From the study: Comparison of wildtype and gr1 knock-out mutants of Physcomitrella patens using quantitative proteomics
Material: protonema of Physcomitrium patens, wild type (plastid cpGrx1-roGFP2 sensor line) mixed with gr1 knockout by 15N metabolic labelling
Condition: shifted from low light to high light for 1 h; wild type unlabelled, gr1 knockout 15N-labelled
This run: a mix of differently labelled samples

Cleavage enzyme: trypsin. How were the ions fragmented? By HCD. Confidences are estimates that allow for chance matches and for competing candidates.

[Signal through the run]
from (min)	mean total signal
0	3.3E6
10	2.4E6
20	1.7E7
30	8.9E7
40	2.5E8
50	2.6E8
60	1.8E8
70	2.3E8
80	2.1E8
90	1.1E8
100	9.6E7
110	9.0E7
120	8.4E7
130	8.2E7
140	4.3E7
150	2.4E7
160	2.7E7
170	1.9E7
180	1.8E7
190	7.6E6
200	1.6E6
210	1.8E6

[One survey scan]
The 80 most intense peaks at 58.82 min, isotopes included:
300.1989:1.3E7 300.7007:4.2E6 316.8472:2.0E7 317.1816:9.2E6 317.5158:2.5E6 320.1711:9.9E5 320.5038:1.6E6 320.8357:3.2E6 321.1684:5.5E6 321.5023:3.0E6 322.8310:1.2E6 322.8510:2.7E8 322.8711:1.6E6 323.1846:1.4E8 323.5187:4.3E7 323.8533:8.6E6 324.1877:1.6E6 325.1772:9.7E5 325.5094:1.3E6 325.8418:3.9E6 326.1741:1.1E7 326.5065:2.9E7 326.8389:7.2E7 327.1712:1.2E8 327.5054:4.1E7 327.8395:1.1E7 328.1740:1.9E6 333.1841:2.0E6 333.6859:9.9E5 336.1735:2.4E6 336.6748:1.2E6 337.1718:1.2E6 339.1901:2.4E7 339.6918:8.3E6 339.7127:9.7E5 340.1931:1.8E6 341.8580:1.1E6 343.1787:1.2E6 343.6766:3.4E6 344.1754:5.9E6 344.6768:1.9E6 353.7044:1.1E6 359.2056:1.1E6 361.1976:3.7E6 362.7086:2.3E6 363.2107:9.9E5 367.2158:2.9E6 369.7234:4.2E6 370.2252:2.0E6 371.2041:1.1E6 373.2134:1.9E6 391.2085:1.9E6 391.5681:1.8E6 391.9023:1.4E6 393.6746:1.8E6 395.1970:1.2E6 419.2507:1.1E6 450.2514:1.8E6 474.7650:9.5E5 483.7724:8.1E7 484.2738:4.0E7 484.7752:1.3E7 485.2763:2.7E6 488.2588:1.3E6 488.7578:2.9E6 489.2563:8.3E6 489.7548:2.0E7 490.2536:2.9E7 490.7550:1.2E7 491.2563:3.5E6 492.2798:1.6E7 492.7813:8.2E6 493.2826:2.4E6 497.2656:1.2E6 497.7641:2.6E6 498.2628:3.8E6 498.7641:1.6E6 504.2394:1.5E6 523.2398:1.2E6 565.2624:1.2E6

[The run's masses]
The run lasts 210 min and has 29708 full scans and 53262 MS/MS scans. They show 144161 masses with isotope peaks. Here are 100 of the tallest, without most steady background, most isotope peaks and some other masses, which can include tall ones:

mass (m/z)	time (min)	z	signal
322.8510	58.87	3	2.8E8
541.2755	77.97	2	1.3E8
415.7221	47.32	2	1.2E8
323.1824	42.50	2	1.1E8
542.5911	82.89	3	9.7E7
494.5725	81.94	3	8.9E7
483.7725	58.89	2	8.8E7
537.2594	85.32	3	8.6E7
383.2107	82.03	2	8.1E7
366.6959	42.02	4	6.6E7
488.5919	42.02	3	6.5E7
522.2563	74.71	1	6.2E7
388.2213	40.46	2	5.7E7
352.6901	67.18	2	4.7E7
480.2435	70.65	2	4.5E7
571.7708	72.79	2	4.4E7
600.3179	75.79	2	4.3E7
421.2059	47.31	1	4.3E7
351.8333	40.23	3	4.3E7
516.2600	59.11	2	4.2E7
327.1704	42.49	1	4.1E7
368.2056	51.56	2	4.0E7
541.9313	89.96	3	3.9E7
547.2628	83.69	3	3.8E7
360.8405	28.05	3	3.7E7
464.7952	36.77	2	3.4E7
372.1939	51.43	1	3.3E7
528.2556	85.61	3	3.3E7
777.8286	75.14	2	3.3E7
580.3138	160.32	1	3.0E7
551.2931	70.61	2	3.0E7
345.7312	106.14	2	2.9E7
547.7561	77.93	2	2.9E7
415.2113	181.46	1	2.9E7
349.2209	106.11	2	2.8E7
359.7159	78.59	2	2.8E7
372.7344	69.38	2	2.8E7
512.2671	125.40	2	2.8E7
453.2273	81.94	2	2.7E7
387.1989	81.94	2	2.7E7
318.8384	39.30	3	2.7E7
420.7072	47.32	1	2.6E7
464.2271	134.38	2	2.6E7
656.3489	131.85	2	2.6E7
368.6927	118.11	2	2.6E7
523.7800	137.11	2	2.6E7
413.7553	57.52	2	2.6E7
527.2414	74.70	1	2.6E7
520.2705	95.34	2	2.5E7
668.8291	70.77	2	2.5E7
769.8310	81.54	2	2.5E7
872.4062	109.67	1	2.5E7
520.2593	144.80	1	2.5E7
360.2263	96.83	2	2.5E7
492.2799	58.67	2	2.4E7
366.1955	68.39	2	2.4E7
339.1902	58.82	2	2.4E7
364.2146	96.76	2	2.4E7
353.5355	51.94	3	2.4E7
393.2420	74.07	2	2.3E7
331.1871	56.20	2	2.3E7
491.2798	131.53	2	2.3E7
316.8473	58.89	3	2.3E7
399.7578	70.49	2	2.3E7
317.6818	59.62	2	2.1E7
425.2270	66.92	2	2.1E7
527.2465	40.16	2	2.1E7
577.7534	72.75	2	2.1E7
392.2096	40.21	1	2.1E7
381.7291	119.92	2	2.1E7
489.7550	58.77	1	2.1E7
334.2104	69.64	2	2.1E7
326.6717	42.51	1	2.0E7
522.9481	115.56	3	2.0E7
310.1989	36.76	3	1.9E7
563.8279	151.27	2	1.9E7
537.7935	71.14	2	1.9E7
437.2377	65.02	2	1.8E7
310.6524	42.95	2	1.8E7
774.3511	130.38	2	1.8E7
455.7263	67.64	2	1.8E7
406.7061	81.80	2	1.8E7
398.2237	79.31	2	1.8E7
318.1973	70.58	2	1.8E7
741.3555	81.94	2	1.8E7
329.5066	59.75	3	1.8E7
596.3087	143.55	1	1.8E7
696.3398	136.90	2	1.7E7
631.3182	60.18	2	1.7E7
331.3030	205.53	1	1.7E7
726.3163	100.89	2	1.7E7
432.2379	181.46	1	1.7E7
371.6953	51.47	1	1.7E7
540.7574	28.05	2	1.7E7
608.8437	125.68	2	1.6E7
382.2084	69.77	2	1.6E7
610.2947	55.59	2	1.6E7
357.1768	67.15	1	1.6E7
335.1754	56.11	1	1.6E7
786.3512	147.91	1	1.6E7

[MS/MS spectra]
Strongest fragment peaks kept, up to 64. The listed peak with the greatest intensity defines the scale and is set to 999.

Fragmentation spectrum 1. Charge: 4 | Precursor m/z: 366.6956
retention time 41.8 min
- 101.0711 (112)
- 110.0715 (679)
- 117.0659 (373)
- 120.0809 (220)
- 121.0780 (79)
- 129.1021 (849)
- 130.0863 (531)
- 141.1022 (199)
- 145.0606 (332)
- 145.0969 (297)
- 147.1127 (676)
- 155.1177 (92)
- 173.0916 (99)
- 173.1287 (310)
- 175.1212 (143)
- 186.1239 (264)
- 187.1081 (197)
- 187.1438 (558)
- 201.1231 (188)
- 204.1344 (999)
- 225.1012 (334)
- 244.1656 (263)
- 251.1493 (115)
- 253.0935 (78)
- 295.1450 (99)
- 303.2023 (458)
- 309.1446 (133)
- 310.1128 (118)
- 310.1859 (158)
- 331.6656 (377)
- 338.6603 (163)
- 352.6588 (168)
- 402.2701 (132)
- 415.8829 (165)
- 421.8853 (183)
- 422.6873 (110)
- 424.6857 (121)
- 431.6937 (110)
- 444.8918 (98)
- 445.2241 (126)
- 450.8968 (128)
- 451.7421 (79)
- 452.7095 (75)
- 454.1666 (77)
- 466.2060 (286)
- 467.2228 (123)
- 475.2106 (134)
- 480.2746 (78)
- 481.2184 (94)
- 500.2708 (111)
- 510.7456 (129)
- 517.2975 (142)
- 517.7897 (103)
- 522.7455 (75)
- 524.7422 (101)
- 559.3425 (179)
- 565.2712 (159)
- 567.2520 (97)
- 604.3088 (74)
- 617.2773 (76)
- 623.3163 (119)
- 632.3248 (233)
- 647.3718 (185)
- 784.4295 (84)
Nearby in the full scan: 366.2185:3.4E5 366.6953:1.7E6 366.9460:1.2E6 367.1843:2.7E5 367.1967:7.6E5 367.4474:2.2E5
Putative peptide: LSGGDHIHSGTVVGK
Match probability: 0.99
Other candidates: -
From: Ribulose bisphosphate carboxylase large chain (rbcL, P34915)
Assigned peaks:
- 101.0711 (112) (?)
- 110.0715 (679) (imm H)
- 117.0659 (373) (int(SG-CO))
- 120.0809 (220) (?)
- 121.0780 (79) (?)
- 129.1021 (849) (y1-H2O)
- 130.0863 (531) (y1-NH3)
- 141.1022 (199) (?)
- 145.0606 (332) (int(SG))
- 145.0969 (297) (?)
- 147.1127 (676) (y1)
- 155.1177 (92) (?)
- 173.0916 (99) (?)
- 173.1287 (310) (a2)
- 175.1212 (143) (?)
- 186.1239 (264) (y2-H2O)
- 187.1081 (197) (y2-NH3)
- 187.1438 (558) (?)
- 201.1231 (188) (b2)
- 204.1344 (999) (y2)
- 225.1012 (334) (?)
- 244.1656 (263) (?)
- 251.1493 (115) (int(HI))
- 253.0935 (78) (int(DH))
- 295.1450 (99) (?)
- 303.2023 (458) (y3)
- 309.1446 (133) (?)
- 310.1128 (118) (int(GDH))
- 310.1859 (158) (?)
- 331.6656 (377) (b7-H2O^2)
- 338.6603 (163) (?)
- 352.6588 (168) (?)
- 402.2701 (132) (y4)
- 415.8829 (165) (?)
- 421.8853 (183) (y13^3)
- 422.6873 (110) (?)
- 424.6857 (121) (?)
- 431.6937 (110) (?)
- 444.8918 (98) (?)
- 445.2241 (126) (?)
- 450.8968 (128) (y14^3)
- 451.7421 (79) (?)
- 452.7095 (75) (?)
- 454.1666 (77) (?)
- 466.2060 (286) (?)
- 467.2228 (123) (?)
- 475.2106 (134) (?)
- 480.2746 (78) (?)
- 481.2184 (94) (?)
- 500.2708 (111) (?)
- 510.7456 (129) (?)
- 517.2975 (142) (?)
- 517.7897 (103) (y10^2)
- 522.7455 (75) (b11-H2O^2)
- 524.7422 (101) (?)
- 559.3425 (179) (?)
- 565.2712 (159) (?)
- 567.2520 (97) (b6)
- 604.3088 (74) (?)
- 617.2773 (76) (?)
- 623.3163 (119) (y13-H2O^2)
- 632.3248 (233) (y13^2)
- 647.3718 (185) (y7)
- 784.4295 (84) (y8)

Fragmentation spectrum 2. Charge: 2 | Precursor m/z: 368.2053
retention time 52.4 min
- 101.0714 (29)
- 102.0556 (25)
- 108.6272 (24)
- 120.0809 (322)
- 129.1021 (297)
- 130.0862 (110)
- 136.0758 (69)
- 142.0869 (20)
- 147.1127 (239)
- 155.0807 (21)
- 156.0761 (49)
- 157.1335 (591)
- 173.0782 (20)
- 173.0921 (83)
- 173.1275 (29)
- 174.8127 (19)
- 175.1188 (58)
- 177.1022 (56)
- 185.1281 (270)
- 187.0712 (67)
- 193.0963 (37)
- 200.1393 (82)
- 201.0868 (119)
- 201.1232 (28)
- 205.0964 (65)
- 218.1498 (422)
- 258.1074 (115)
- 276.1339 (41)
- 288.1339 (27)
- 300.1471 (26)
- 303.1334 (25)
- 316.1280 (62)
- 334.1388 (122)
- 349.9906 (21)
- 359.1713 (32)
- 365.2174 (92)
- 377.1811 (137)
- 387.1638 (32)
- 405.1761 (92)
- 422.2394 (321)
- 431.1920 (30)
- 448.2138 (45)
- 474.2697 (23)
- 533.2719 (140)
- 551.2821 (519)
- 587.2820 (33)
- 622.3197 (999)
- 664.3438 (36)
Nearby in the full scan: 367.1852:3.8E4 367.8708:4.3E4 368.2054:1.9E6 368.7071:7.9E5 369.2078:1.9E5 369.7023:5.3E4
Putative peptide: IAEGFAK
Match probability: 0.99
Other candidates: -
From: Uncharacterized protein (LOC112291799, A0A2K1JIX3)
Assigned peaks:
- 101.0714 (29) (?)
- 102.0556 (25) (imm E)
- 108.6272 (24) (?)
- 120.0809 (322) (imm F)
- 129.1021 (297) (y1-H2O)
- 130.0862 (110) (y1-NH3)
- 136.0758 (69) (?)
- 142.0869 (20) (?)
- 147.1127 (239) (y1)
- 155.0807 (21) (?)
- 156.0761 (49) (?)
- 157.1335 (591) (a2)
- 173.0782 (20) (?)
- 173.0921 (83) (int(AE-CO))
- 173.1275 (29) (?)
- 174.8127 (19) (?)
- 175.1188 (58) (?)
- 177.1022 (56) (int(GF-CO))
- 185.1281 (270) (b2)
- 187.0712 (67) (int(EG))
- 193.0963 (37) (?)
- 200.1393 (82) (y2-H2O)
- 201.0868 (119) (int(AE))
- 201.1232 (28) (y2-NH3)
- 205.0964 (65) (int(GF))
- 218.1498 (422) (y2)
- 258.1074 (115) (int(AEG))
- 276.1339 (41) (int(GFA))
- 288.1339 (27) (?)
- 300.1471 (26) (?)
- 303.1334 (25) (?)
- 316.1280 (62) (int(EGF-H2O))
- 334.1388 (122) (int(EGF))
- 349.9906 (21) (?)
- 359.1713 (32) (?)
- 365.2174 (92) (y3)
- 377.1811 (137) (?)
- 387.1638 (32) (?)
- 405.1761 (92) (int(AEGF))
- 422.2394 (321) (y4)
- 431.1920 (30) (?)
- 448.2138 (45) (?)
- 474.2697 (23) (?)
- 533.2719 (140) (y5-H2O)
- 551.2821 (519) (y5)
- 587.2820 (33) (?)
- 622.3197 (999) (y6)
- 664.3438 (36) (?)

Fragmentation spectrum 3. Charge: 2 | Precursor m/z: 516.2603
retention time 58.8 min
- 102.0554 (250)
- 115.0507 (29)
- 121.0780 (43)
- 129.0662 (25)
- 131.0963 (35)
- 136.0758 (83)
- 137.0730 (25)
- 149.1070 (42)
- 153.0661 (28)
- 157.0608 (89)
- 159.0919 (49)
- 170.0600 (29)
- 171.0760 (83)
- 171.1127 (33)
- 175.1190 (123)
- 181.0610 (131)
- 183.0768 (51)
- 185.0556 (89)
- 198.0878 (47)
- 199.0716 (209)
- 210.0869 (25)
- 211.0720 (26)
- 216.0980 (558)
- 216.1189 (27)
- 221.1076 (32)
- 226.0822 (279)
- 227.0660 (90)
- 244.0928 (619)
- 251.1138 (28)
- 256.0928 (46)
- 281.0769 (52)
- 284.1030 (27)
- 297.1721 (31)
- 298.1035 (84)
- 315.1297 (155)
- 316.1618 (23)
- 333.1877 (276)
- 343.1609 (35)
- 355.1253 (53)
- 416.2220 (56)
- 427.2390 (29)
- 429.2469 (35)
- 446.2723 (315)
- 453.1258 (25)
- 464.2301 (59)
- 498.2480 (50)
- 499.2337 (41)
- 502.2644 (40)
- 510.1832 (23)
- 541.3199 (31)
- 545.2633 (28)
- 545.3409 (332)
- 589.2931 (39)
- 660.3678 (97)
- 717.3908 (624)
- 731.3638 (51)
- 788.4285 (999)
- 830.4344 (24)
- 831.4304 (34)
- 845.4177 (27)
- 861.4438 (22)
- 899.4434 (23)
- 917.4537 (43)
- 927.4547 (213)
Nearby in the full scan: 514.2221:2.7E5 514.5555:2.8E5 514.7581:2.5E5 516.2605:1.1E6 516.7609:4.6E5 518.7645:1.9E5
Putative peptide: NEAGDVIGTR
Match probability: 0.99
Other candidates: -
From: Chlorophyll a-b binding protein, chloroplastic (LOC112281442, A9U3M1)
Assigned peaks:
- 102.0554 (250) (imm E)
- 115.0507 (29) (?)
- 121.0780 (43) (?)
- 129.0662 (25) (int(AG))
- 131.0963 (35) (?)
- 136.0758 (83) (?)
- 137.0730 (25) (?)
- 149.1070 (42) (?)
- 153.0661 (28) (?)
- 157.0608 (89) (?)
- 159.0919 (49) (?)
- 170.0600 (29) (?)
- 171.0760 (83) (?)
- 171.1127 (33) (int(IG))
- 175.1190 (123) (y1)
- 181.0610 (131) (?)
- 183.0768 (51) (?)
- 185.0556 (89) (?)
- 198.0878 (47) (?)
- 199.0716 (209) (?)
- 210.0869 (25) (?)
- 211.0720 (26) (?)
- 216.0980 (558) (a2)
- 216.1189 (27) (?)
- 221.1076 (32) (?)
- 226.0822 (279) (b2-H2O)
- 227.0660 (90) (b2-NH3)
- 244.0928 (619) (b2)
- 251.1138 (28) (?)
- 256.0928 (46) (?)
- 281.0769 (52) (?)
- 284.1030 (27) (?)
- 297.1721 (31) (?)
- 298.1035 (84) (b3-NH3)
- 315.1297 (155) (b3)
- 316.1618 (23) (y3-NH3)
- 333.1877 (276) (y3)
- 343.1609 (35) (int(AGDV))
- 355.1253 (53) (b4-NH3)
- 416.2220 (56) (?)
- 427.2390 (29) (?)
- 429.2469 (35) (y4-NH3)
- 446.2723 (315) (y4)
- 453.1258 (25) (?)
- 464.2301 (59) (?)
- 498.2480 (50) (?)
- 499.2337 (41) (?)
- 502.2644 (40) (?)
- 510.1832 (23) (?)
- 541.3199 (31) (?)
- 545.2633 (28) (?)
- 545.3409 (332) (y5)
- 589.2931 (39) (?)
- 660.3678 (97) (y6)
- 717.3908 (624) (y7)
- 731.3638 (51) (?)
- 788.4285 (999) (y8)
- 830.4344 (24) (?)
- 831.4304 (34) (?)
- 845.4177 (27) (?)
- 861.4438 (22) (?)
- 899.4434 (23) (?)
- 917.4537 (43) (?)
- 927.4547 (213) (?)

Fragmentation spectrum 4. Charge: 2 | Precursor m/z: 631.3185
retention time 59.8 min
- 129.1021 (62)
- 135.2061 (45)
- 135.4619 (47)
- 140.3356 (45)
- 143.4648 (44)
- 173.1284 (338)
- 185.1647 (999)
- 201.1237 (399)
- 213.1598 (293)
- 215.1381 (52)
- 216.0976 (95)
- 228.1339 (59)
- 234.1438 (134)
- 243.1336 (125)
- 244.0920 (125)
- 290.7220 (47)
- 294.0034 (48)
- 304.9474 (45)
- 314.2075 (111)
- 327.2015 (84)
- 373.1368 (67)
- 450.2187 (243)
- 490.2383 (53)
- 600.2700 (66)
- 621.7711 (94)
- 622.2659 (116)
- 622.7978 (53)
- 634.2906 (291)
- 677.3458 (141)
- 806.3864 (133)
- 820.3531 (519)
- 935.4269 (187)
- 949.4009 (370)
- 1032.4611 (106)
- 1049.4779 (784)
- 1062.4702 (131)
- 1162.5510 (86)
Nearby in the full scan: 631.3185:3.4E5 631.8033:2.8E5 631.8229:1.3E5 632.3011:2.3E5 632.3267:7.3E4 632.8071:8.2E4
Putative peptide: VINEENISESK
Match probability: 0.99
Other candidates: -
From: ATP synthase subunit beta, chloroplastic (atpB, P80658)
Assigned peaks:
- 129.1021 (62) (y1-H2O)
- 135.2061 (45) (?)
- 135.4619 (47) (?)
- 140.3356 (45) (?)
- 143.4648 (44) (?)
- 173.1284 (338) (?)
- 185.1647 (999) (a2)
- 201.1237 (399) (?)
- 213.1598 (293) (b2)
- 215.1381 (52) (?)
- 216.0976 (95) (int(NE-CO))
- 228.1339 (59) (int(IN))
- 234.1438 (134) (y2)
- 243.1336 (125) (?)
- 244.0920 (125) (int(NE))
- 290.7220 (47) (?)
- 294.0034 (48) (?)
- 304.9474 (45) (?)
- 314.2075 (111) (?)
- 327.2015 (84) (b3)
- 373.1368 (67) (int(NEE))
- 450.2187 (243) (y4)
- 490.2383 (53) (?)
- 600.2700 (66) (?)
- 621.7711 (94) (?)
- 622.2659 (116) (?)
- 622.7978 (53) (parent-NH3^2)
- 634.2906 (291) (?)
- 677.3458 (141) (y6)
- 806.3864 (133) (y7)
- 820.3531 (519) (?)
- 935.4269 (187) (y8)
- 949.4009 (370) (?)
- 1032.4611 (106) (?)
- 1049.4779 (784) (y9)
- 1062.4702 (131) (?)
- 1162.5510 (86) (y10)
Probable second peptide in the scan: SLLEGEGSSGGGGR, charge 2, m/z 631.80; its peaks: 201.1237: b2 | 314.2075: b3 | 490.2383: y6 | 634.2906: y8 | 820.3531: y10 | 1062.4702: y12

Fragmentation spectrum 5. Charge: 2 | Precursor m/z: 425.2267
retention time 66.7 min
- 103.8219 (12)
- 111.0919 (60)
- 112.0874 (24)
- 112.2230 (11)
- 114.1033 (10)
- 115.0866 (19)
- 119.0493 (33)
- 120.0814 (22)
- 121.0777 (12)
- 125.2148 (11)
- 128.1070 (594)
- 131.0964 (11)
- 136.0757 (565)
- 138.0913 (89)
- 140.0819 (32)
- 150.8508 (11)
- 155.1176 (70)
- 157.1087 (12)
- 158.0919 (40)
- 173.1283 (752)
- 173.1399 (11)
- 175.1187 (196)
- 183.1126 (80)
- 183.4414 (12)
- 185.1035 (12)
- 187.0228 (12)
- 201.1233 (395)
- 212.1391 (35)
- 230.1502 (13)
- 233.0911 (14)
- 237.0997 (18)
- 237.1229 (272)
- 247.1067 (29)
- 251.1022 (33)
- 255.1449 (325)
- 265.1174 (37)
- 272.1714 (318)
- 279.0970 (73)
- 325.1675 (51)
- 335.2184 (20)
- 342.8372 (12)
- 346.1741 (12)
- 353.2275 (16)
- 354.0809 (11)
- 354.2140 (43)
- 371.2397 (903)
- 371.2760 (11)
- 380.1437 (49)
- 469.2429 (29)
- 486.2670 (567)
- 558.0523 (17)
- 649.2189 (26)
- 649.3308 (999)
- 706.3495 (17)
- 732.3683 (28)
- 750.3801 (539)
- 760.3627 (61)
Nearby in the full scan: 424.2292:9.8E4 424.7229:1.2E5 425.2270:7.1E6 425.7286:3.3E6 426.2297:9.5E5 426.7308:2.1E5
Putative peptide: VTYDVPR
Match probability: 0.99
Other candidates: -
From: Phytocyanin domain-containing protein (LOC112281611, A0A2K1KMZ0)
Assigned peaks:
- 103.8219 (12) (?)
- 111.0919 (60) (?)
- 112.0874 (24) (imm R-NH3)
- 112.2230 (11) (?)
- 114.1033 (10) (?)
- 115.0866 (19) (?)
- 119.0493 (33) (?)
- 120.0814 (22) (?)
- 121.0777 (12) (?)
- 125.2148 (11) (?)
- 128.1070 (594) (?)
- 131.0964 (11) (?)
- 136.0757 (565) (imm Y)
- 138.0913 (89) (?)
- 140.0819 (32) (?)
- 150.8508 (11) (?)
- 155.1176 (70) (?)
- 157.1087 (12) (y1-H2O)
- 158.0919 (40) (y1-NH3)
- 173.1283 (752) (a2)
- 173.1399 (11) (?)
- 175.1187 (196) (y1)
- 183.1126 (80) (b2-H2O)
- 183.4414 (12) (?)
- 185.1035 (12) (?)
- 187.0228 (12) (?)
- 201.1233 (395) (b2)
- 212.1391 (35) (?)
- 230.1502 (13) (?)
- 233.0911 (14) (?)
- 237.0997 (18) (?)
- 237.1229 (272) (int(TY-CO))
- 247.1067 (29) (int(TY-H2O))
- 251.1022 (33) (int(YD-CO))
- 255.1449 (325) (y2-NH3)
- 265.1174 (37) (int(TY))
- 272.1714 (318) (y2)
- 279.0970 (73) (int(YD))
- 325.1675 (51) (y5^2)
- 335.2184 (20) (?)
- 342.8372 (12) (?)
- 346.1741 (12) (b3-H2O)
- 353.2275 (16) (y3-H2O)
- 354.0809 (11) (?)
- 354.2140 (43) (y3-NH3)
- 371.2397 (903) (y3)
- 371.2760 (11) (?)
- 380.1437 (49) (int(TYD))
- 469.2429 (29) (y4-NH3)
- 486.2670 (567) (y4)
- 558.0523 (17) (?)
- 649.2189 (26) (?)
- 649.3308 (999) (y5)
- 706.3495 (17) (?)
- 732.3683 (28) (y6-H2O)
- 750.3801 (539) (y6)
- 760.3627 (61) (?)

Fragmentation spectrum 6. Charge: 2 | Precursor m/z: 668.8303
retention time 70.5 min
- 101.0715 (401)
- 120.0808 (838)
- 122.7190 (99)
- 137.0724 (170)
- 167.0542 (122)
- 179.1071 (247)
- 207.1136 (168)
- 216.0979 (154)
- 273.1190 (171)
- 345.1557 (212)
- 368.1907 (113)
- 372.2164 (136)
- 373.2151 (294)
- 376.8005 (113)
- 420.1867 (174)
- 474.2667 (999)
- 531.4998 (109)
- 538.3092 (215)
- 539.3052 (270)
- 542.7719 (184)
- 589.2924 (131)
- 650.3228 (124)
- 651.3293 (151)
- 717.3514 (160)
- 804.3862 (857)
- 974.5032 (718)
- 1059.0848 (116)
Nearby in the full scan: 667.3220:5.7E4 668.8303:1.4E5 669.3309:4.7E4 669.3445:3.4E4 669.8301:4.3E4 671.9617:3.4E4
Putative peptide: FSQGLSQDPTTR
Match probability: 0.99
Other candidates: -
From: a variant or close relative of Photosystem I P700 chlorophyll a apoprotein A2 (psaB, Q8MFA2)
Assigned peaks:
- 101.0715 (401) (imm Q)
- 120.0808 (838) (imm F)
- 122.7190 (99) (?)
- 137.0724 (170) (?)
- 167.0542 (122) (?)
- 179.1071 (247) (?)
- 207.1136 (168) (a2)
- 216.0979 (154) (int(SQ))
- 273.1190 (171) (int(SQG))
- 345.1557 (212) (b3-H2O)
- 368.1907 (113) (?)
- 372.2164 (136) (?)
- 373.2151 (294) (?)
- 376.8005 (113) (?)
- 420.1867 (174) (b4)
- 474.2667 (999) (y4)
- 531.4998 (109) (?)
- 538.3092 (215) (?)
- 539.3052 (270) (?)
- 542.7719 (184) (y10-H2O^2)
- 589.2924 (131) (y5)
- 650.3228 (124) (?)
- 651.3293 (151) (?)
- 717.3514 (160) (y6)
- 804.3862 (857) (y7)
- 974.5032 (718) (?)
- 1059.0848 (116) (?)

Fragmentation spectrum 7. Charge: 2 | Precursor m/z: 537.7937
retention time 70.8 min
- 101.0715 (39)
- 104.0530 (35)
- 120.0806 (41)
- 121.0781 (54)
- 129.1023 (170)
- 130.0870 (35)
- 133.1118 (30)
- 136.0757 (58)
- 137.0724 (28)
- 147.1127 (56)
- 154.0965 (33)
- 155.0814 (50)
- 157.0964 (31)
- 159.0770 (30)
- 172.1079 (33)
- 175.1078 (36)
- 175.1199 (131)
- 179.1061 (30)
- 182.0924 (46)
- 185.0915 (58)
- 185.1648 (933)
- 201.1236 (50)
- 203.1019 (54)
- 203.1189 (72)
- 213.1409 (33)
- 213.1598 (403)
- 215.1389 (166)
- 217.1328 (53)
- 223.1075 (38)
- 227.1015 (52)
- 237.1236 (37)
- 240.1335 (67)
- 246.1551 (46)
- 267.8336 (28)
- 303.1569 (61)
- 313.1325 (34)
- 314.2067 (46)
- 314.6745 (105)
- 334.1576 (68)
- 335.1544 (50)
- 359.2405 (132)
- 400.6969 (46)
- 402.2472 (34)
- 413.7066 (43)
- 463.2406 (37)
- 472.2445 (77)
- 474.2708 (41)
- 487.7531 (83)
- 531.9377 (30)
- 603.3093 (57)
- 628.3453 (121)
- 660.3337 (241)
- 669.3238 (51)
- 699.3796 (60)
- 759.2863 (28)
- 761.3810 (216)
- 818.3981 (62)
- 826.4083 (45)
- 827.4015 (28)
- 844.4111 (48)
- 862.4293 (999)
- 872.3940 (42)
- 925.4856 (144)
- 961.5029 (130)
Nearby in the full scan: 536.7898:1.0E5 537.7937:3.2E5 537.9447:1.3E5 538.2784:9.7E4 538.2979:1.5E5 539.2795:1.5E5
Putative peptide: IVTTGEDLAR
Match probability: 0.99
Other candidates: -
From: Uncharacterized protein (LOC112275855, A0A2K1IJK1)
Assigned peaks:
- 101.0715 (39) (?)
- 104.0530 (35) (?)
- 120.0806 (41) (?)
- 121.0781 (54) (?)
- 129.1023 (170) (?)
- 130.0870 (35) (?)
- 133.1118 (30) (?)
- 136.0757 (58) (?)
- 137.0724 (28) (?)
- 147.1127 (56) (?)
- 154.0965 (33) (?)
- 155.0814 (50) (?)
- 157.0964 (31) (?)
- 159.0770 (30) (int(TG))
- 172.1079 (33) (?)
- 175.1078 (36) (int(TT-CO))
- 175.1199 (131) (y1)
- 179.1061 (30) (?)
- 182.0924 (46) (?)
- 185.0915 (58) (int(TT-H2O))
- 185.1648 (933) (a2)
- 201.1236 (50) (int(VT))
- 203.1019 (54) (int(TT))
- 203.1189 (72) (?)
- 213.1409 (33) (?)
- 213.1598 (403) (b2)
- 215.1389 (166) (?)
- 217.1328 (53) (?)
- 223.1075 (38) (?)
- 227.1015 (52) (?)
- 237.1236 (37) (?)
- 240.1335 (67) (?)
- 246.1551 (46) (y2)
- 267.8336 (28) (?)
- 303.1569 (61) (?)
- 313.1325 (34) (?)
- 314.2067 (46) (b3)
- 314.6745 (105) (?)
- 334.1576 (68) (?)
- 335.1544 (50) (?)
- 359.2405 (132) (y3)
- 400.6969 (46) (?)
- 402.2472 (34) (?)
- 413.7066 (43) (?)
- 463.2406 (37) (?)
- 472.2445 (77) (y9-H2O^2)
- 474.2708 (41) (y4)
- 487.7531 (83) (?)
- 531.9377 (30) (?)
- 603.3093 (57) (y5)
- 628.3453 (121) (?)
- 660.3337 (241) (y6)
- 669.3238 (51) (?)
- 699.3796 (60) (?)
- 759.2863 (28) (?)
- 761.3810 (216) (y7)
- 818.3981 (62) (?)
- 826.4083 (45) (?)
- 827.4015 (28) (?)
- 844.4111 (48) (y8-H2O)
- 862.4293 (999) (y8)
- 872.3940 (42) (?)
- 925.4856 (144) (?)
- 961.5029 (130) (y9)

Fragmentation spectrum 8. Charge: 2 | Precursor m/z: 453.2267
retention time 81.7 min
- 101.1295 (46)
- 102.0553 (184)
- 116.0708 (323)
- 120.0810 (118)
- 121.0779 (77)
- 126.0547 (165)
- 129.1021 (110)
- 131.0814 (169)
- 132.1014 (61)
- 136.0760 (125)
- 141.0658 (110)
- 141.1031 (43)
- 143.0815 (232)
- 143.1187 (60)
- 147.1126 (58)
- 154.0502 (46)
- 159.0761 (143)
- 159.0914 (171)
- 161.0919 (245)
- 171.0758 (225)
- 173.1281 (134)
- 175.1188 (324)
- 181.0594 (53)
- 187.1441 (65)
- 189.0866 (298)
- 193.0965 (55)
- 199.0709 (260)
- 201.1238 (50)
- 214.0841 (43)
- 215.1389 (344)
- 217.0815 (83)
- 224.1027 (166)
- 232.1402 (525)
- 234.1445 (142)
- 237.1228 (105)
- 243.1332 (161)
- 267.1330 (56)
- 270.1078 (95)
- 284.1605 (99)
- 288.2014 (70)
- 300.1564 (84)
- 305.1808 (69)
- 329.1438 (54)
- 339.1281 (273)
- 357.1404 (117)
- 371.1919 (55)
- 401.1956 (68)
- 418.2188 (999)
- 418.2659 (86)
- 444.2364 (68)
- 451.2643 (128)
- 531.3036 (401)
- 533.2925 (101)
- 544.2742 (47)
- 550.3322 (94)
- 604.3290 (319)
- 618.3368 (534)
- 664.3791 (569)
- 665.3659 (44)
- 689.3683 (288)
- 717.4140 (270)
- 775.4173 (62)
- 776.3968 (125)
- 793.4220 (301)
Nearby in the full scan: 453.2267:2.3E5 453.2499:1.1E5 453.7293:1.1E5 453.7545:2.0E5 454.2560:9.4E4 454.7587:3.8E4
Putative peptide: ESASLWGR
Match probability: 0.99
Other candidates: -
From: Photosystem II protein D1 (psbA, Q6YXN7)
Assigned peaks:
- 101.1295 (46) (?)
- 102.0553 (184) (a1)
- 116.0708 (323) (?)
- 120.0810 (118) (?)
- 121.0779 (77) (?)
- 126.0547 (165) (?)
- 129.1021 (110) (?)
- 131.0814 (169) (int(SA-CO))
- 132.1014 (61) (?)
- 136.0760 (125) (?)
- 141.0658 (110) (int(SA-H2O))
- 141.1031 (43) (?)
- 143.0815 (232) (?)
- 143.1187 (60) (?)
- 147.1126 (58) (?)
- 154.0502 (46) (?)
- 159.0761 (143) (int(SA))
- 159.0914 (171) (imm W)
- 161.0919 (245) (?)
- 171.0758 (225) (?)
- 173.1281 (134) (int(SL-CO))
- 175.1188 (324) (y1)
- 181.0594 (53) (?)
- 187.1441 (65) (?)
- 189.0866 (298) (a2)
- 193.0965 (55) (?)
- 199.0709 (260) (b2-H2O)
- 201.1238 (50) (int(SL))
- 214.0841 (43) (?)
- 215.1389 (344) (?)
- 217.0815 (83) (b2)
- 224.1027 (166) (?)
- 232.1402 (525) (y2)
- 234.1445 (142) (?)
- 237.1228 (105) (?)
- 243.1332 (161) (?)
- 267.1330 (56) (?)
- 270.1078 (95) (b3-H2O)
- 284.1605 (99) (?)
- 288.2014 (70) (?)
- 300.1564 (84) (?)
- 305.1808 (69) (?)
- 329.1438 (54) (?)
- 339.1281 (273) (?)
- 357.1404 (117) (b4-H2O)
- 371.1919 (55) (?)
- 401.1956 (68) (y3-NH3)
- 418.2188 (999) (y3)
- 418.2659 (86) (?)
- 444.2364 (68) (?)
- 451.2643 (128) (?)
- 531.3036 (401) (y4)
- 533.2925 (101) (?)
- 544.2742 (47) (?)
- 550.3322 (94) (?)
- 604.3290 (319) (?)
- 618.3368 (534) (y5)
- 664.3791 (569) (?)
- 665.3659 (44) (?)
- 689.3683 (288) (y6)
- 717.4140 (270) (?)
- 775.4173 (62) (?)
- 776.3968 (125) (y7)
- 793.4220 (301) (?)
Probable second peptide in the scan: STLADLASK, charge 2, m/z 453.25; its peaks: 147.1126: y1 | 234.1445: y2 | 305.1808: y3 | 418.2659: y4 | 533.2925: y5 | 604.3290: y6 | 717.4140: y7

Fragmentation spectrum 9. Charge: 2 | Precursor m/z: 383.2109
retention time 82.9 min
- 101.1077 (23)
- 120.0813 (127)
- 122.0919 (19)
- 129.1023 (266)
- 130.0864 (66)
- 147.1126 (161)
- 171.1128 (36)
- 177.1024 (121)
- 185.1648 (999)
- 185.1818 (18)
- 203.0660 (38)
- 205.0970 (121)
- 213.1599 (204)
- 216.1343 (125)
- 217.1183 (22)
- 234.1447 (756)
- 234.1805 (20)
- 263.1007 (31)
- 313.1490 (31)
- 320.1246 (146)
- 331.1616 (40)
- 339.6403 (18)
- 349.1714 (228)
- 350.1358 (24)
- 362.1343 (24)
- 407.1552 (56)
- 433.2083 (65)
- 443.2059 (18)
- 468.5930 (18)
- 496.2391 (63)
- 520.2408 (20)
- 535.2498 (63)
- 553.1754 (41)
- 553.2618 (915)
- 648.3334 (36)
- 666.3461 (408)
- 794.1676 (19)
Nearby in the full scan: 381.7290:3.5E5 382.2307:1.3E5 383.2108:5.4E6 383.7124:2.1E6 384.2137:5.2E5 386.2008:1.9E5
Putative peptide: VLGFDSK
Match probability: 0.99
Other candidates: -
From: Ribulose bisphosphate carboxylase small subunit, chloroplastic (LOC112290816, A0A2K1JM50)
Assigned peaks:
- 101.1077 (23) (imm K)
- 120.0813 (127) (imm F)
- 122.0919 (19) (?)
- 129.1023 (266) (y1-H2O)
- 130.0864 (66) (y1-NH3)
- 147.1126 (161) (y1)
- 171.1128 (36) (int(LG))
- 177.1024 (121) (int(GF-CO))
- 185.1648 (999) (a2)
- 185.1818 (18) (?)
- 203.0660 (38) (int(DS))
- 205.0970 (121) (int(GF))
- 213.1599 (204) (b2)
- 216.1343 (125) (y2-H2O)
- 217.1183 (22) (y2-NH3)
- 234.1447 (756) (y2)
- 234.1805 (20) (?)
- 263.1007 (31) (int(FD))
- 313.1490 (31) (?)
- 320.1246 (146) (int(GFD))
- 331.1616 (40) (y3-H2O)
- 339.6403 (18) (?)
- 349.1714 (228) (y3)
- 350.1358 (24) (int(FDS))
- 362.1343 (24) (?)
- 407.1552 (56) (int(GFDS))
- 433.2083 (65) (int(LGFD))
- 443.2059 (18) (?)
- 468.5930 (18) (?)
- 496.2391 (63) (y4)
- 520.2408 (20) (?)
- 535.2498 (63) (y5-H2O)
- 553.1754 (41) (?)
- 553.2618 (915) (y5)
- 648.3334 (36) (y6-H2O)
- 666.3461 (408) (y6)
- 794.1676 (19) (?)

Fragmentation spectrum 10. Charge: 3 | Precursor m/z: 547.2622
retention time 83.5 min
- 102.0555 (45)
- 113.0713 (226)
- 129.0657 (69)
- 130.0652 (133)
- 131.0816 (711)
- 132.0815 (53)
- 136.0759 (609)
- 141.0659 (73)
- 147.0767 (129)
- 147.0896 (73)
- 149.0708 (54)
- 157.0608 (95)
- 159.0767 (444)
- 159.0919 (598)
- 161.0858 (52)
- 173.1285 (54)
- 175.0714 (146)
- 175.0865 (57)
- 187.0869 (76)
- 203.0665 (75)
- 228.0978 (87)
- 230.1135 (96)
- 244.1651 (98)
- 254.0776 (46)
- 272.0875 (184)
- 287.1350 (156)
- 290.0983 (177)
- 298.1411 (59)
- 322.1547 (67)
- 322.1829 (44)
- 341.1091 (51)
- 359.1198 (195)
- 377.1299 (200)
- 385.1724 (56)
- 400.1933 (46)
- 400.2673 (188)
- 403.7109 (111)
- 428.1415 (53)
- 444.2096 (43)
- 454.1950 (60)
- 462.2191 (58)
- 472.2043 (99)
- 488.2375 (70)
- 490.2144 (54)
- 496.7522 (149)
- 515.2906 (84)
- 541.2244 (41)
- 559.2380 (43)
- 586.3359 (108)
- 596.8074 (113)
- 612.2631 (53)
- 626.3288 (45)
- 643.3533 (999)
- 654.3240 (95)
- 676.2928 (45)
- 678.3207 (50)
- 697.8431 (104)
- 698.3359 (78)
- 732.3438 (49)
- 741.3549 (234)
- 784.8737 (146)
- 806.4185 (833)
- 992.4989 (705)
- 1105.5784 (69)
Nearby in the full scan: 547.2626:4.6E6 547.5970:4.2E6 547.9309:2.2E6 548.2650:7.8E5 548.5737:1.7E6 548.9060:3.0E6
Putative peptide: ASSSDSIWYGADRPK
Match probability: 0.99
Other candidates: -
From: a variant or close relative of Chlorophyll a-b binding protein, chloroplastic (PHYPADRAFT_124625, P20866)
Assigned peaks:
- 102.0555 (45) (?)
- 113.0713 (226) (?)
- 129.0657 (69) (int(GA))
- 130.0652 (133) (?)
- 131.0816 (711) (a2)
- 132.0815 (53) (?)
- 136.0759 (609) (imm Y)
- 141.0659 (73) (b2-H2O)
- 147.0767 (129) (int(SS-CO))
- 147.0896 (73) (?)
- 149.0708 (54) (?)
- 157.0608 (95) (int(SS-H2O))
- 159.0767 (444) (b2)
- 159.0919 (598) (imm W)
- 161.0858 (52) (?)
- 173.1285 (54) (?)
- 175.0714 (146) (int(SS))
- 175.0865 (57) (?)
- 187.0869 (76) (?)
- 203.0665 (75) (int(SD))
- 228.0978 (87) (b3-H2O)
- 230.1135 (96) (?)
- 244.1651 (98) (y2)
- 254.0776 (46) (?)
- 272.0875 (184) (int(SSD-H2O))
- 287.1350 (156) (?)
- 290.0983 (177) (int(SSD))
- 298.1411 (59) (?)
- 322.1547 (67) (?)
- 322.1829 (44) (y6^2)
- 341.1091 (51) (?)
- 359.1198 (195) (?)
- 377.1299 (200) (int(SSSD))
- 385.1724 (56) (?)
- 400.1933 (46) (int(GADR))
- 400.2673 (188) (y3)
- 403.7109 (111) (y7^2)
- 428.1415 (53) (?)
- 444.2096 (43) (?)
- 454.1950 (60) (?)
- 462.2191 (58) (?)
- 472.2043 (99) (?)
- 488.2375 (70) (y8-NH3^2)
- 490.2144 (54) (?)
- 496.7522 (149) (y8^2)
- 515.2906 (84) (y4)
- 541.2244 (41) (?)
- 559.2380 (43) (?)
- 586.3359 (108) (y5)
- 596.8074 (113) (y10^2)
- 612.2631 (53) (?)
- 626.3288 (45) (y6-NH3)
- 643.3533 (999) (y6)
- 654.3240 (95) (y11^2)
- 676.2928 (45) (?)
- 678.3207 (50) (?)
- 697.8431 (104) (y12^2)
- 698.3359 (78) (?)
- 732.3438 (49) (y13-H2O^2)
- 741.3549 (234) (y13^2)
- 784.8737 (146) (y14^2)
- 806.4185 (833) (y7)
- 992.4989 (705) (y8)
- 1105.5784 (69) (y9)

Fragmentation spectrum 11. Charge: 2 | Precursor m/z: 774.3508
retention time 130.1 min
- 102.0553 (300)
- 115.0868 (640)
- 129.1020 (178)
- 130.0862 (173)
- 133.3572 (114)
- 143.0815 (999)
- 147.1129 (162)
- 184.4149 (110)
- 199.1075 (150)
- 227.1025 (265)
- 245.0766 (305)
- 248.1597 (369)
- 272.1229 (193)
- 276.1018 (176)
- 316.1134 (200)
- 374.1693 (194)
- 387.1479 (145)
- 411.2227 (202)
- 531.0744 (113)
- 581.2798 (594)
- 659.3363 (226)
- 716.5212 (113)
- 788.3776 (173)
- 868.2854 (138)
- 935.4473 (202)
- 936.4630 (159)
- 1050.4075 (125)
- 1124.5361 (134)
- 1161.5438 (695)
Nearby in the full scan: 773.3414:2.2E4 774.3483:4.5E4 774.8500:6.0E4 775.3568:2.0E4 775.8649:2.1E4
Putative peptide: AAEDPEFETFYTK
Match probability: 0.99
Other candidates: -
From: Photosystem II D2 protein (psbD, Q6YXN8)
Assigned peaks:
- 102.0553 (300) (imm E)
- 115.0868 (640) (a2)
- 129.1020 (178) (y1-H2O)
- 130.0862 (173) (y1-NH3)
- 133.3572 (114) (?)
- 143.0815 (999) (b2)
- 147.1129 (162) (y1)
- 184.4149 (110) (?)
- 199.1075 (150) (int(PE-CO))
- 227.1025 (265) (int(PE))
- 245.0766 (305) (int(ED))
- 248.1597 (369) (y2)
- 272.1229 (193) (b3)
- 276.1018 (176) (?)
- 316.1134 (200) (int(AED))
- 374.1693 (194) (int(PEF))
- 387.1479 (145) (b4)
- 411.2227 (202) (y3)
- 531.0744 (113) (?)
- 581.2798 (594) (y9^2)
- 659.3363 (226) (y5)
- 716.5212 (113) (?)
- 788.3776 (173) (y6)
- 868.2854 (138) (?)
- 935.4473 (202) (y7)
- 936.4630 (159) (?)
- 1050.4075 (125) (?)
- 1124.5361 (134) (?)
- 1161.5438 (695) (y9)

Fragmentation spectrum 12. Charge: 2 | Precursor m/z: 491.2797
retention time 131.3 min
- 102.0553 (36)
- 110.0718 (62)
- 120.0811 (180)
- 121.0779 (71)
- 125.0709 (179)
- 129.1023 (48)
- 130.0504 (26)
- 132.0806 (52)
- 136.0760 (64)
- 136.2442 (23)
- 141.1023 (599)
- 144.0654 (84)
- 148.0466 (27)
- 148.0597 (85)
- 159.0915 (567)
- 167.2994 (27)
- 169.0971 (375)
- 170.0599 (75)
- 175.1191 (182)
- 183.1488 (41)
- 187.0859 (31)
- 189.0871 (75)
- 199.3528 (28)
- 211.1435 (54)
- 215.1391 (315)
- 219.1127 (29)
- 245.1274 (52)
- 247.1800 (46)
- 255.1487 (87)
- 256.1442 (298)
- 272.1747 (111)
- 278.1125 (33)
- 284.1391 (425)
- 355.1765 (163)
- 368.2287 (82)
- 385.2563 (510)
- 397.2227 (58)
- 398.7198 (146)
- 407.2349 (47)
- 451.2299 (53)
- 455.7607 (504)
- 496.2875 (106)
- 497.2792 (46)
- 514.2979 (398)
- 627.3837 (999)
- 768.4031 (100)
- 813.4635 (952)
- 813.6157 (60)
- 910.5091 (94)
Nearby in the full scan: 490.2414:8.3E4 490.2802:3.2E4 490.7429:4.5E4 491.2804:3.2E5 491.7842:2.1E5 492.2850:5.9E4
Putative peptide: APWLEPLR
Match probability: 0.99
Other candidates: -
From: Photosystem II CP43 reaction center protein (psbC, Q6YXN9)
Assigned peaks:
- 102.0553 (36) (imm E)
- 110.0718 (62) (?)
- 120.0811 (180) (?)
- 121.0779 (71) (?)
- 125.0709 (179) (?)
- 129.1023 (48) (?)
- 130.0504 (26) (?)
- 132.0806 (52) (?)
- 136.0760 (64) (?)
- 136.2442 (23) (?)
- 141.1023 (599) (a2)
- 144.0654 (84) (?)
- 148.0466 (27) (?)
- 148.0597 (85) (?)
- 159.0915 (567) (imm W)
- 167.2994 (27) (?)
- 169.0971 (375) (b2)
- 170.0599 (75) (?)
- 175.1191 (182) (y1)
- 183.1488 (41) (int(PL-CO))
- 187.0859 (31) (?)
- 189.0871 (75) (?)
- 199.3528 (28) (?)
- 211.1435 (54) (int(PL))
- 215.1391 (315) (?)
- 219.1127 (29) (?)
- 245.1274 (52) (?)
- 247.1800 (46) (?)
- 255.1487 (87) (?)
- 256.1442 (298) (int(PW-CO))
- 272.1747 (111) (?)
- 278.1125 (33) (?)
- 284.1391 (425) (int(PW))
- 355.1765 (163) (b3)
- 368.2287 (82) (y3-NH3)
- 385.2563 (510) (y3)
- 397.2227 (58) (int(PWL))
- 398.7198 (146) (y6-NH3^2)
- 407.2349 (47) (y6^2)
- 451.2299 (53) (?)
- 455.7607 (504) (y7^2)
- 496.2875 (106) (y4-H2O)
- 497.2792 (46) (?)
- 514.2979 (398) (y4)
- 627.3837 (999) (y5)
- 768.4031 (100) (?)
- 813.4635 (952) (y6)
- 813.6157 (60) (?)
- 910.5091 (94) (y7)

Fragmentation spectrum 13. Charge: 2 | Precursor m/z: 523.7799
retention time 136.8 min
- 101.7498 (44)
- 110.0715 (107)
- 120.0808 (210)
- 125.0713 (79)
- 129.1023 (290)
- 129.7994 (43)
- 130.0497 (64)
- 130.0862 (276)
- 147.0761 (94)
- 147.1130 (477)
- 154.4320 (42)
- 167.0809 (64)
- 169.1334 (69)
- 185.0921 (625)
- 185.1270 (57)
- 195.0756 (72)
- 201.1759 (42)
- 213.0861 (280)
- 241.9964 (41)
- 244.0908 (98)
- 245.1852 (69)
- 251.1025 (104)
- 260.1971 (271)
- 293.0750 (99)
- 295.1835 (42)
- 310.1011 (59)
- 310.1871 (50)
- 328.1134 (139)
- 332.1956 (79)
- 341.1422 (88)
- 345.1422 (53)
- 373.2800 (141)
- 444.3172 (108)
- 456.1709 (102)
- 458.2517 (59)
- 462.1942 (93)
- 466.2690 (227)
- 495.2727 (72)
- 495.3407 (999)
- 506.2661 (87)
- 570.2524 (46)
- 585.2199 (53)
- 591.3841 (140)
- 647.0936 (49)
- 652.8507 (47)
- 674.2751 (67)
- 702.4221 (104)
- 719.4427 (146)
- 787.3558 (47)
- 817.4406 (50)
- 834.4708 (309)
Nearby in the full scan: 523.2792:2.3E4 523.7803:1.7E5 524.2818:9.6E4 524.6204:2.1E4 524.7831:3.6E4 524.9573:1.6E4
Putative peptide: DPDQFALLK
Match probability: 0.99
Other candidates: -
From: Chlorophyll a-b binding protein, chloroplastic (LOC112281732, A0A2K1KQ91)
Assigned peaks:
- 101.7498 (44) (?)
- 110.0715 (107) (?)
- 120.0808 (210) (imm F)
- 125.0713 (79) (?)
- 129.1023 (290) (y1-H2O)
- 129.7994 (43) (?)
- 130.0497 (64) (?)
- 130.0862 (276) (y1-NH3)
- 147.0761 (94) (?)
- 147.1130 (477) (y1)
- 154.4320 (42) (?)
- 167.0809 (64) (?)
- 169.1334 (69) (?)
- 185.0921 (625) (a2)
- 185.1270 (57) (int(AL))
- 195.0756 (72) (b2-H2O)
- 201.1759 (42) (?)
- 213.0861 (280) (b2)
- 241.9964 (41) (?)
- 244.0908 (98) (int(DQ))
- 245.1852 (69) (?)
- 251.1025 (104) (?)
- 260.1971 (271) (y2)
- 293.0750 (99) (?)
- 295.1835 (42) (?)
- 310.1011 (59) (b3-H2O)
- 310.1871 (50) (?)
- 328.1134 (139) (b3)
- 332.1956 (79) (int(FAL))
- 341.1422 (88) (int(PDQ))
- 345.1422 (53) (?)
- 373.2800 (141) (y3)
- 444.3172 (108) (y4)
- 456.1709 (102) (b4)
- 458.2517 (59) (?)
- 462.1942 (93) (int(DQFA))
- 466.2690 (227) (y8^2)
- 495.2727 (72) (?)
- 495.3407 (999) (?)
- 506.2661 (87) (?)
- 570.2524 (46) (?)
- 585.2199 (53) (?)
- 591.3841 (140) (y5)
- 647.0936 (49) (?)
- 652.8507 (47) (?)
- 674.2751 (67) (b6)
- 702.4221 (104) (y6-NH3)
- 719.4427 (146) (y6)
- 787.3558 (47) (b7)
- 817.4406 (50) (y7-NH3)
- 834.4708 (309) (y7)

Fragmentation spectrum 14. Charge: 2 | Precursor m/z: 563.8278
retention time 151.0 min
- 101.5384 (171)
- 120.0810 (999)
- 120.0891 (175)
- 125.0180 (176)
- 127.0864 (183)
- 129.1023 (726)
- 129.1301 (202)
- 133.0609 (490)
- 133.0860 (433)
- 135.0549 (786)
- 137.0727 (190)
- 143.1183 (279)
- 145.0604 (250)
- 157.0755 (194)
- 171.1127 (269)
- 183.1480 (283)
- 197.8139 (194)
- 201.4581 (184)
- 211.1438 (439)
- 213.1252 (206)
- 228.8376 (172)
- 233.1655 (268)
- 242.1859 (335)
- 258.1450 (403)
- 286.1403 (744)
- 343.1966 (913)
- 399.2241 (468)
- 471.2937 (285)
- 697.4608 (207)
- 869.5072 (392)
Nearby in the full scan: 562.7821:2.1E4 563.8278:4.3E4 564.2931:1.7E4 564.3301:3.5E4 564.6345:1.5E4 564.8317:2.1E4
Putative peptide: SGLGDILKPLN
Match probability: 0.99
Other candidates: -
From: Photosystem II reaction center protein H (psbH, Q6YXN1)
Assigned peaks:
- 101.5384 (171) (?)
- 120.0810 (999) (?)
- 120.0891 (175) (?)
- 125.0180 (176) (?)
- 127.0864 (183) (?)
- 129.1023 (726) (?)
- 129.1301 (202) (?)
- 133.0609 (490) (y1)
- 133.0860 (433) (?)
- 135.0549 (786) (?)
- 137.0727 (190) (?)
- 143.1183 (279) (?)
- 145.0604 (250) (b2)
- 157.0755 (194) (?)
- 171.1127 (269) (?)
- 183.1480 (283) (?)
- 197.8139 (194) (?)
- 201.4581 (184) (?)
- 211.1438 (439) (?)
- 213.1252 (206) (?)
- 228.8376 (172) (?)
- 233.1655 (268) (?)
- 242.1859 (335) (?)
- 258.1450 (403) (b3)
- 286.1403 (744) (int(LGD))
- 343.1966 (913) (y3)
- 399.2241 (468) (int(LGDI))
- 471.2937 (285) (y4)
- 697.4608 (207) (y6)
- 869.5072 (392) (y8)

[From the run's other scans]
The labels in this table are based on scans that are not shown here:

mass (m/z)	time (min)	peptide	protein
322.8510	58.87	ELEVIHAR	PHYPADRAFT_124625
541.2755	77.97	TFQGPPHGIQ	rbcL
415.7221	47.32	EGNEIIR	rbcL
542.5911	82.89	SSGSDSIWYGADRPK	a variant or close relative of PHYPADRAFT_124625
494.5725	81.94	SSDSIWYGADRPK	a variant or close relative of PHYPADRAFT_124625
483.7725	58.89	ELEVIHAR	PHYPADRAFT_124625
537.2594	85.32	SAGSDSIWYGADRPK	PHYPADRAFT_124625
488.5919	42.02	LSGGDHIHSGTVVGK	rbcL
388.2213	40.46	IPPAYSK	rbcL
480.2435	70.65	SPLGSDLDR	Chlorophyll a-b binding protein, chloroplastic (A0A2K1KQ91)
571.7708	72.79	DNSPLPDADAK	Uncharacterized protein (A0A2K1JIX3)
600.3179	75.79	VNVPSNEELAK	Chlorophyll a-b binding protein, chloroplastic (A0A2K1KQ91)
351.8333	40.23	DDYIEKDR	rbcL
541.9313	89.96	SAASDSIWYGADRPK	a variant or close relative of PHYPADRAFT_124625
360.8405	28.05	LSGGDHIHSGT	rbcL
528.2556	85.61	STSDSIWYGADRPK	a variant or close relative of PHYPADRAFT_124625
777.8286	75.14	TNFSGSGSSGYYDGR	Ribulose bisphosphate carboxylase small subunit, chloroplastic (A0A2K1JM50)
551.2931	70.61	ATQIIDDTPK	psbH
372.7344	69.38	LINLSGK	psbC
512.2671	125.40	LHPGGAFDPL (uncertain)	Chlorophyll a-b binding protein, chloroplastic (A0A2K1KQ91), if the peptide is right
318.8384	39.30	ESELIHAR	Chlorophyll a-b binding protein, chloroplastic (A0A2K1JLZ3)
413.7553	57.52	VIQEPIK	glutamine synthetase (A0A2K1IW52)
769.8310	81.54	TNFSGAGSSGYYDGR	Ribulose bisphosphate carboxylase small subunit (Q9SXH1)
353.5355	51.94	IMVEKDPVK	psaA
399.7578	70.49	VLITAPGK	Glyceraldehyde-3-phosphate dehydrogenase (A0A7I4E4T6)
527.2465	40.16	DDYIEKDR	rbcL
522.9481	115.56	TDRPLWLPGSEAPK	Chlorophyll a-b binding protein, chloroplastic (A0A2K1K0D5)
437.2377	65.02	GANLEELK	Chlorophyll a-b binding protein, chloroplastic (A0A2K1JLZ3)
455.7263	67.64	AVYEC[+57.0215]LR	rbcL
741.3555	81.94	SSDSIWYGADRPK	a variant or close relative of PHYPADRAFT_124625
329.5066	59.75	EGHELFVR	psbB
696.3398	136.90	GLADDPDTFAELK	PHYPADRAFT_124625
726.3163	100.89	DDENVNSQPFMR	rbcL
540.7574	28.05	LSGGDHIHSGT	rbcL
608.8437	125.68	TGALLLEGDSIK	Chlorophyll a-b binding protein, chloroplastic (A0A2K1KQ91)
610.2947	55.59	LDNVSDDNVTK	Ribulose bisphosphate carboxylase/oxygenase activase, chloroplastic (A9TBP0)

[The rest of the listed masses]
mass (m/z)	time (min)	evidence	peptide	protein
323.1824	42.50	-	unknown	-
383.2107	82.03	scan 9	VLGFDSK	Ribulose bisphosphate carboxylase small subunit, chloroplastic (A0A2K1JM50)
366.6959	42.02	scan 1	LSGGDHIHSGTVVGK	rbcL
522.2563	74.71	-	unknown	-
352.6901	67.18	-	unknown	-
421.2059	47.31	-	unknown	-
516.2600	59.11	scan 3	NEAGDVIGTR	Chlorophyll a-b binding protein, chloroplastic (A9U3M1)
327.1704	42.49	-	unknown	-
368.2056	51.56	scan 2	IAEGFAK	Uncharacterized protein (A0A2K1JIX3)
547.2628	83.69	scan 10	ASSSDSIWYGADRPK	a variant or close relative of PHYPADRAFT_124625
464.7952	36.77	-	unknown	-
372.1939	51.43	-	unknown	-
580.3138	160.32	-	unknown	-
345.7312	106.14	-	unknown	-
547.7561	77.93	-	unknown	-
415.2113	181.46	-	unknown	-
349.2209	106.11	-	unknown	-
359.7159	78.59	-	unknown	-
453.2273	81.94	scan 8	ESASLWGR	psbA
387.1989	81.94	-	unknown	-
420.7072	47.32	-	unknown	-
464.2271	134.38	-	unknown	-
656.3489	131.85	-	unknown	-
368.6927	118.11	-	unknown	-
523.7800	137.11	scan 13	DPDQFALLK	Chlorophyll a-b binding protein, chloroplastic (A0A2K1KQ91)
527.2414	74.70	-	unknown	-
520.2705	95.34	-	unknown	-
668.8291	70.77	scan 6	FSQGLSQDPTTR	a variant or close relative of psaB
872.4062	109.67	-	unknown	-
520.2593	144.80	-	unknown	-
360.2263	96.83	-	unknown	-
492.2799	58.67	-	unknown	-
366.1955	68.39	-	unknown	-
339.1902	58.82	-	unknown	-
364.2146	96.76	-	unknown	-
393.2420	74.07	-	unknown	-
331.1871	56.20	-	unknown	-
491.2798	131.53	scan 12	APWLEPLR	psbC
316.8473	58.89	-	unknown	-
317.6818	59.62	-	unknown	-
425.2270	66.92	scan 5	VTYDVPR	Phytocyanin domain-containing protein (A0A2K1KMZ0)
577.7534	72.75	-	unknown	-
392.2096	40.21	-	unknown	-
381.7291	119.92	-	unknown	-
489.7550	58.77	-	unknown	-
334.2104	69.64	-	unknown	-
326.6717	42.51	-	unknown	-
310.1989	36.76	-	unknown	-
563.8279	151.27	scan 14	SGLGDILKPLN	psbH
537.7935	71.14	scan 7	IVTTGEDLAR	Uncharacterized protein (A0A2K1IJK1)
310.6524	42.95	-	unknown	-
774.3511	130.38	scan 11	AAEDPEFETFYTK	psbD
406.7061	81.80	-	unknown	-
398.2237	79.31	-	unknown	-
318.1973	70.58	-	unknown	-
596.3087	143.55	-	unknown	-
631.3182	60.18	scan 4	VINEENISESK	atpB
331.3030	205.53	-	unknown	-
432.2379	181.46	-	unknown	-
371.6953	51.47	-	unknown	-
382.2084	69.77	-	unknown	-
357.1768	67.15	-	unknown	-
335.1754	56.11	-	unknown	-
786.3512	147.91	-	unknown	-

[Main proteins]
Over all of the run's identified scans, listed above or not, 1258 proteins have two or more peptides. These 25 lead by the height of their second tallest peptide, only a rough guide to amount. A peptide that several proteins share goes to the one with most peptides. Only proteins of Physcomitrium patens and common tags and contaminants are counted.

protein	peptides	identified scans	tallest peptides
Ribulose bisphosphate carboxylase large chain (rbcL, P34915)	49	115	1.3E8 1.2E8 6.6E7
Chlorophyll a-b binding protein, chloroplastic (PHYPADRAFT_124625, P20866)	57	120	2.8E8 9.7E7 8.9E7
Chlorophyll a-b binding protein, chloroplastic (LOC112281732, A0A2K1KQ91)	11	21	4.5E7 4.3E7 2.8E7
Uncharacterized protein (LOC112291799, A0A2K1JIX3)	14	24	4.4E7 4.0E7 1.4E7
Ribulose bisphosphate carboxylase small subunit, chloroplastic (LOC112290816, A0A2K1JM50)	13	32	8.1E7 3.3E7 6.7E6
Photosystem II CP43 reaction center protein (psbC, Q6YXN9)	15	27	2.8E7 2.3E7 1.4E7
Photosystem II reaction center protein H (psbH, Q6YXN1)	5	9	3.0E7 1.9E7 9.0E5
Photosystem II CP47 reaction center protein (psbB, Q6YXM8)	20	36	1.8E7 1.8E7 1.5E7
Chlorophyll a-b binding protein, chloroplastic (LOC112290678, A0A2K1JLZ3)	12	22	2.7E7 1.8E7 8.6E6
Photosystem II protein D1 (psbA, Q6YXN7)	10	21	2.7E7 1.8E7 1.5E7
Photosystem I P700 chlorophyll a apoprotein A2 (psaB, Q8MFA2)	6	12	2.5E7 1.4E7 9.3E5
ATP synthase subunit alpha, chloroplastic (atpA, Q6YXK3)	23	33	1.9E7 1.3E7 1.2E7
Fructose-bisphosphate aldolase (LOC112274252, A0A2K1IRE6)	24	42	1.2E7 1.1E7 8.3E6
Chlorophyll a-b binding protein, chloroplastic (LOC112288524, A0A2K1LAV5)	5	8	1.4E7 1.1E7 1.8E6
Cytochrome b559 subunit alpha (psbE, Q6YXL9)	6	10	1.2E7 9.7E6 3.0E6
Lipoxygenase (LOC112292817, A4ZFY7)	57	83	1.1E7 9.3E6 8.3E6
Uncharacterized protein (LOC112282949, A9S1E8)	8	12	1.0E7 9.2E6 5.2E6
Ribulose bisphosphate carboxylase small subunit (Q9SXH1)	11	23	2.5E7 9.0E6 1.7E6
Elongation factor 1-alpha (LOC112288692, A9SA16)	19	25	2.3E7 8.4E6 6.1E6
Chlorophyll a-b binding protein, chloroplastic (LOC112281442, A9U3M1)	28	46	4.2E7 8.2E6 6.4E6
Plastocyanin-like domain-containing protein (LOC112273318, A0A2K1IW34)	25	41	1.1E7 8.2E6 6.1E6
Core Histone H2A/H2B/H3 domain-containing protein (A0A7I4C5U0)	2	3	9.3E6 8.2E6
Chlorophyll a-b binding protein, chloroplastic (LOC112287541, A0A2K1K0D5)	11	18	2.0E7 8.1E6 1.8E6
Photosystem I reaction center subunit III (LOC112274119, A0A2K1IR80)	6	8	1.4E7 8.1E6 3.6E6
Chlorophyll a-b binding protein, chloroplastic (LOC112296073, A0A2K1IZ77)	15	35	1.1E7 8.0E6 5.2E6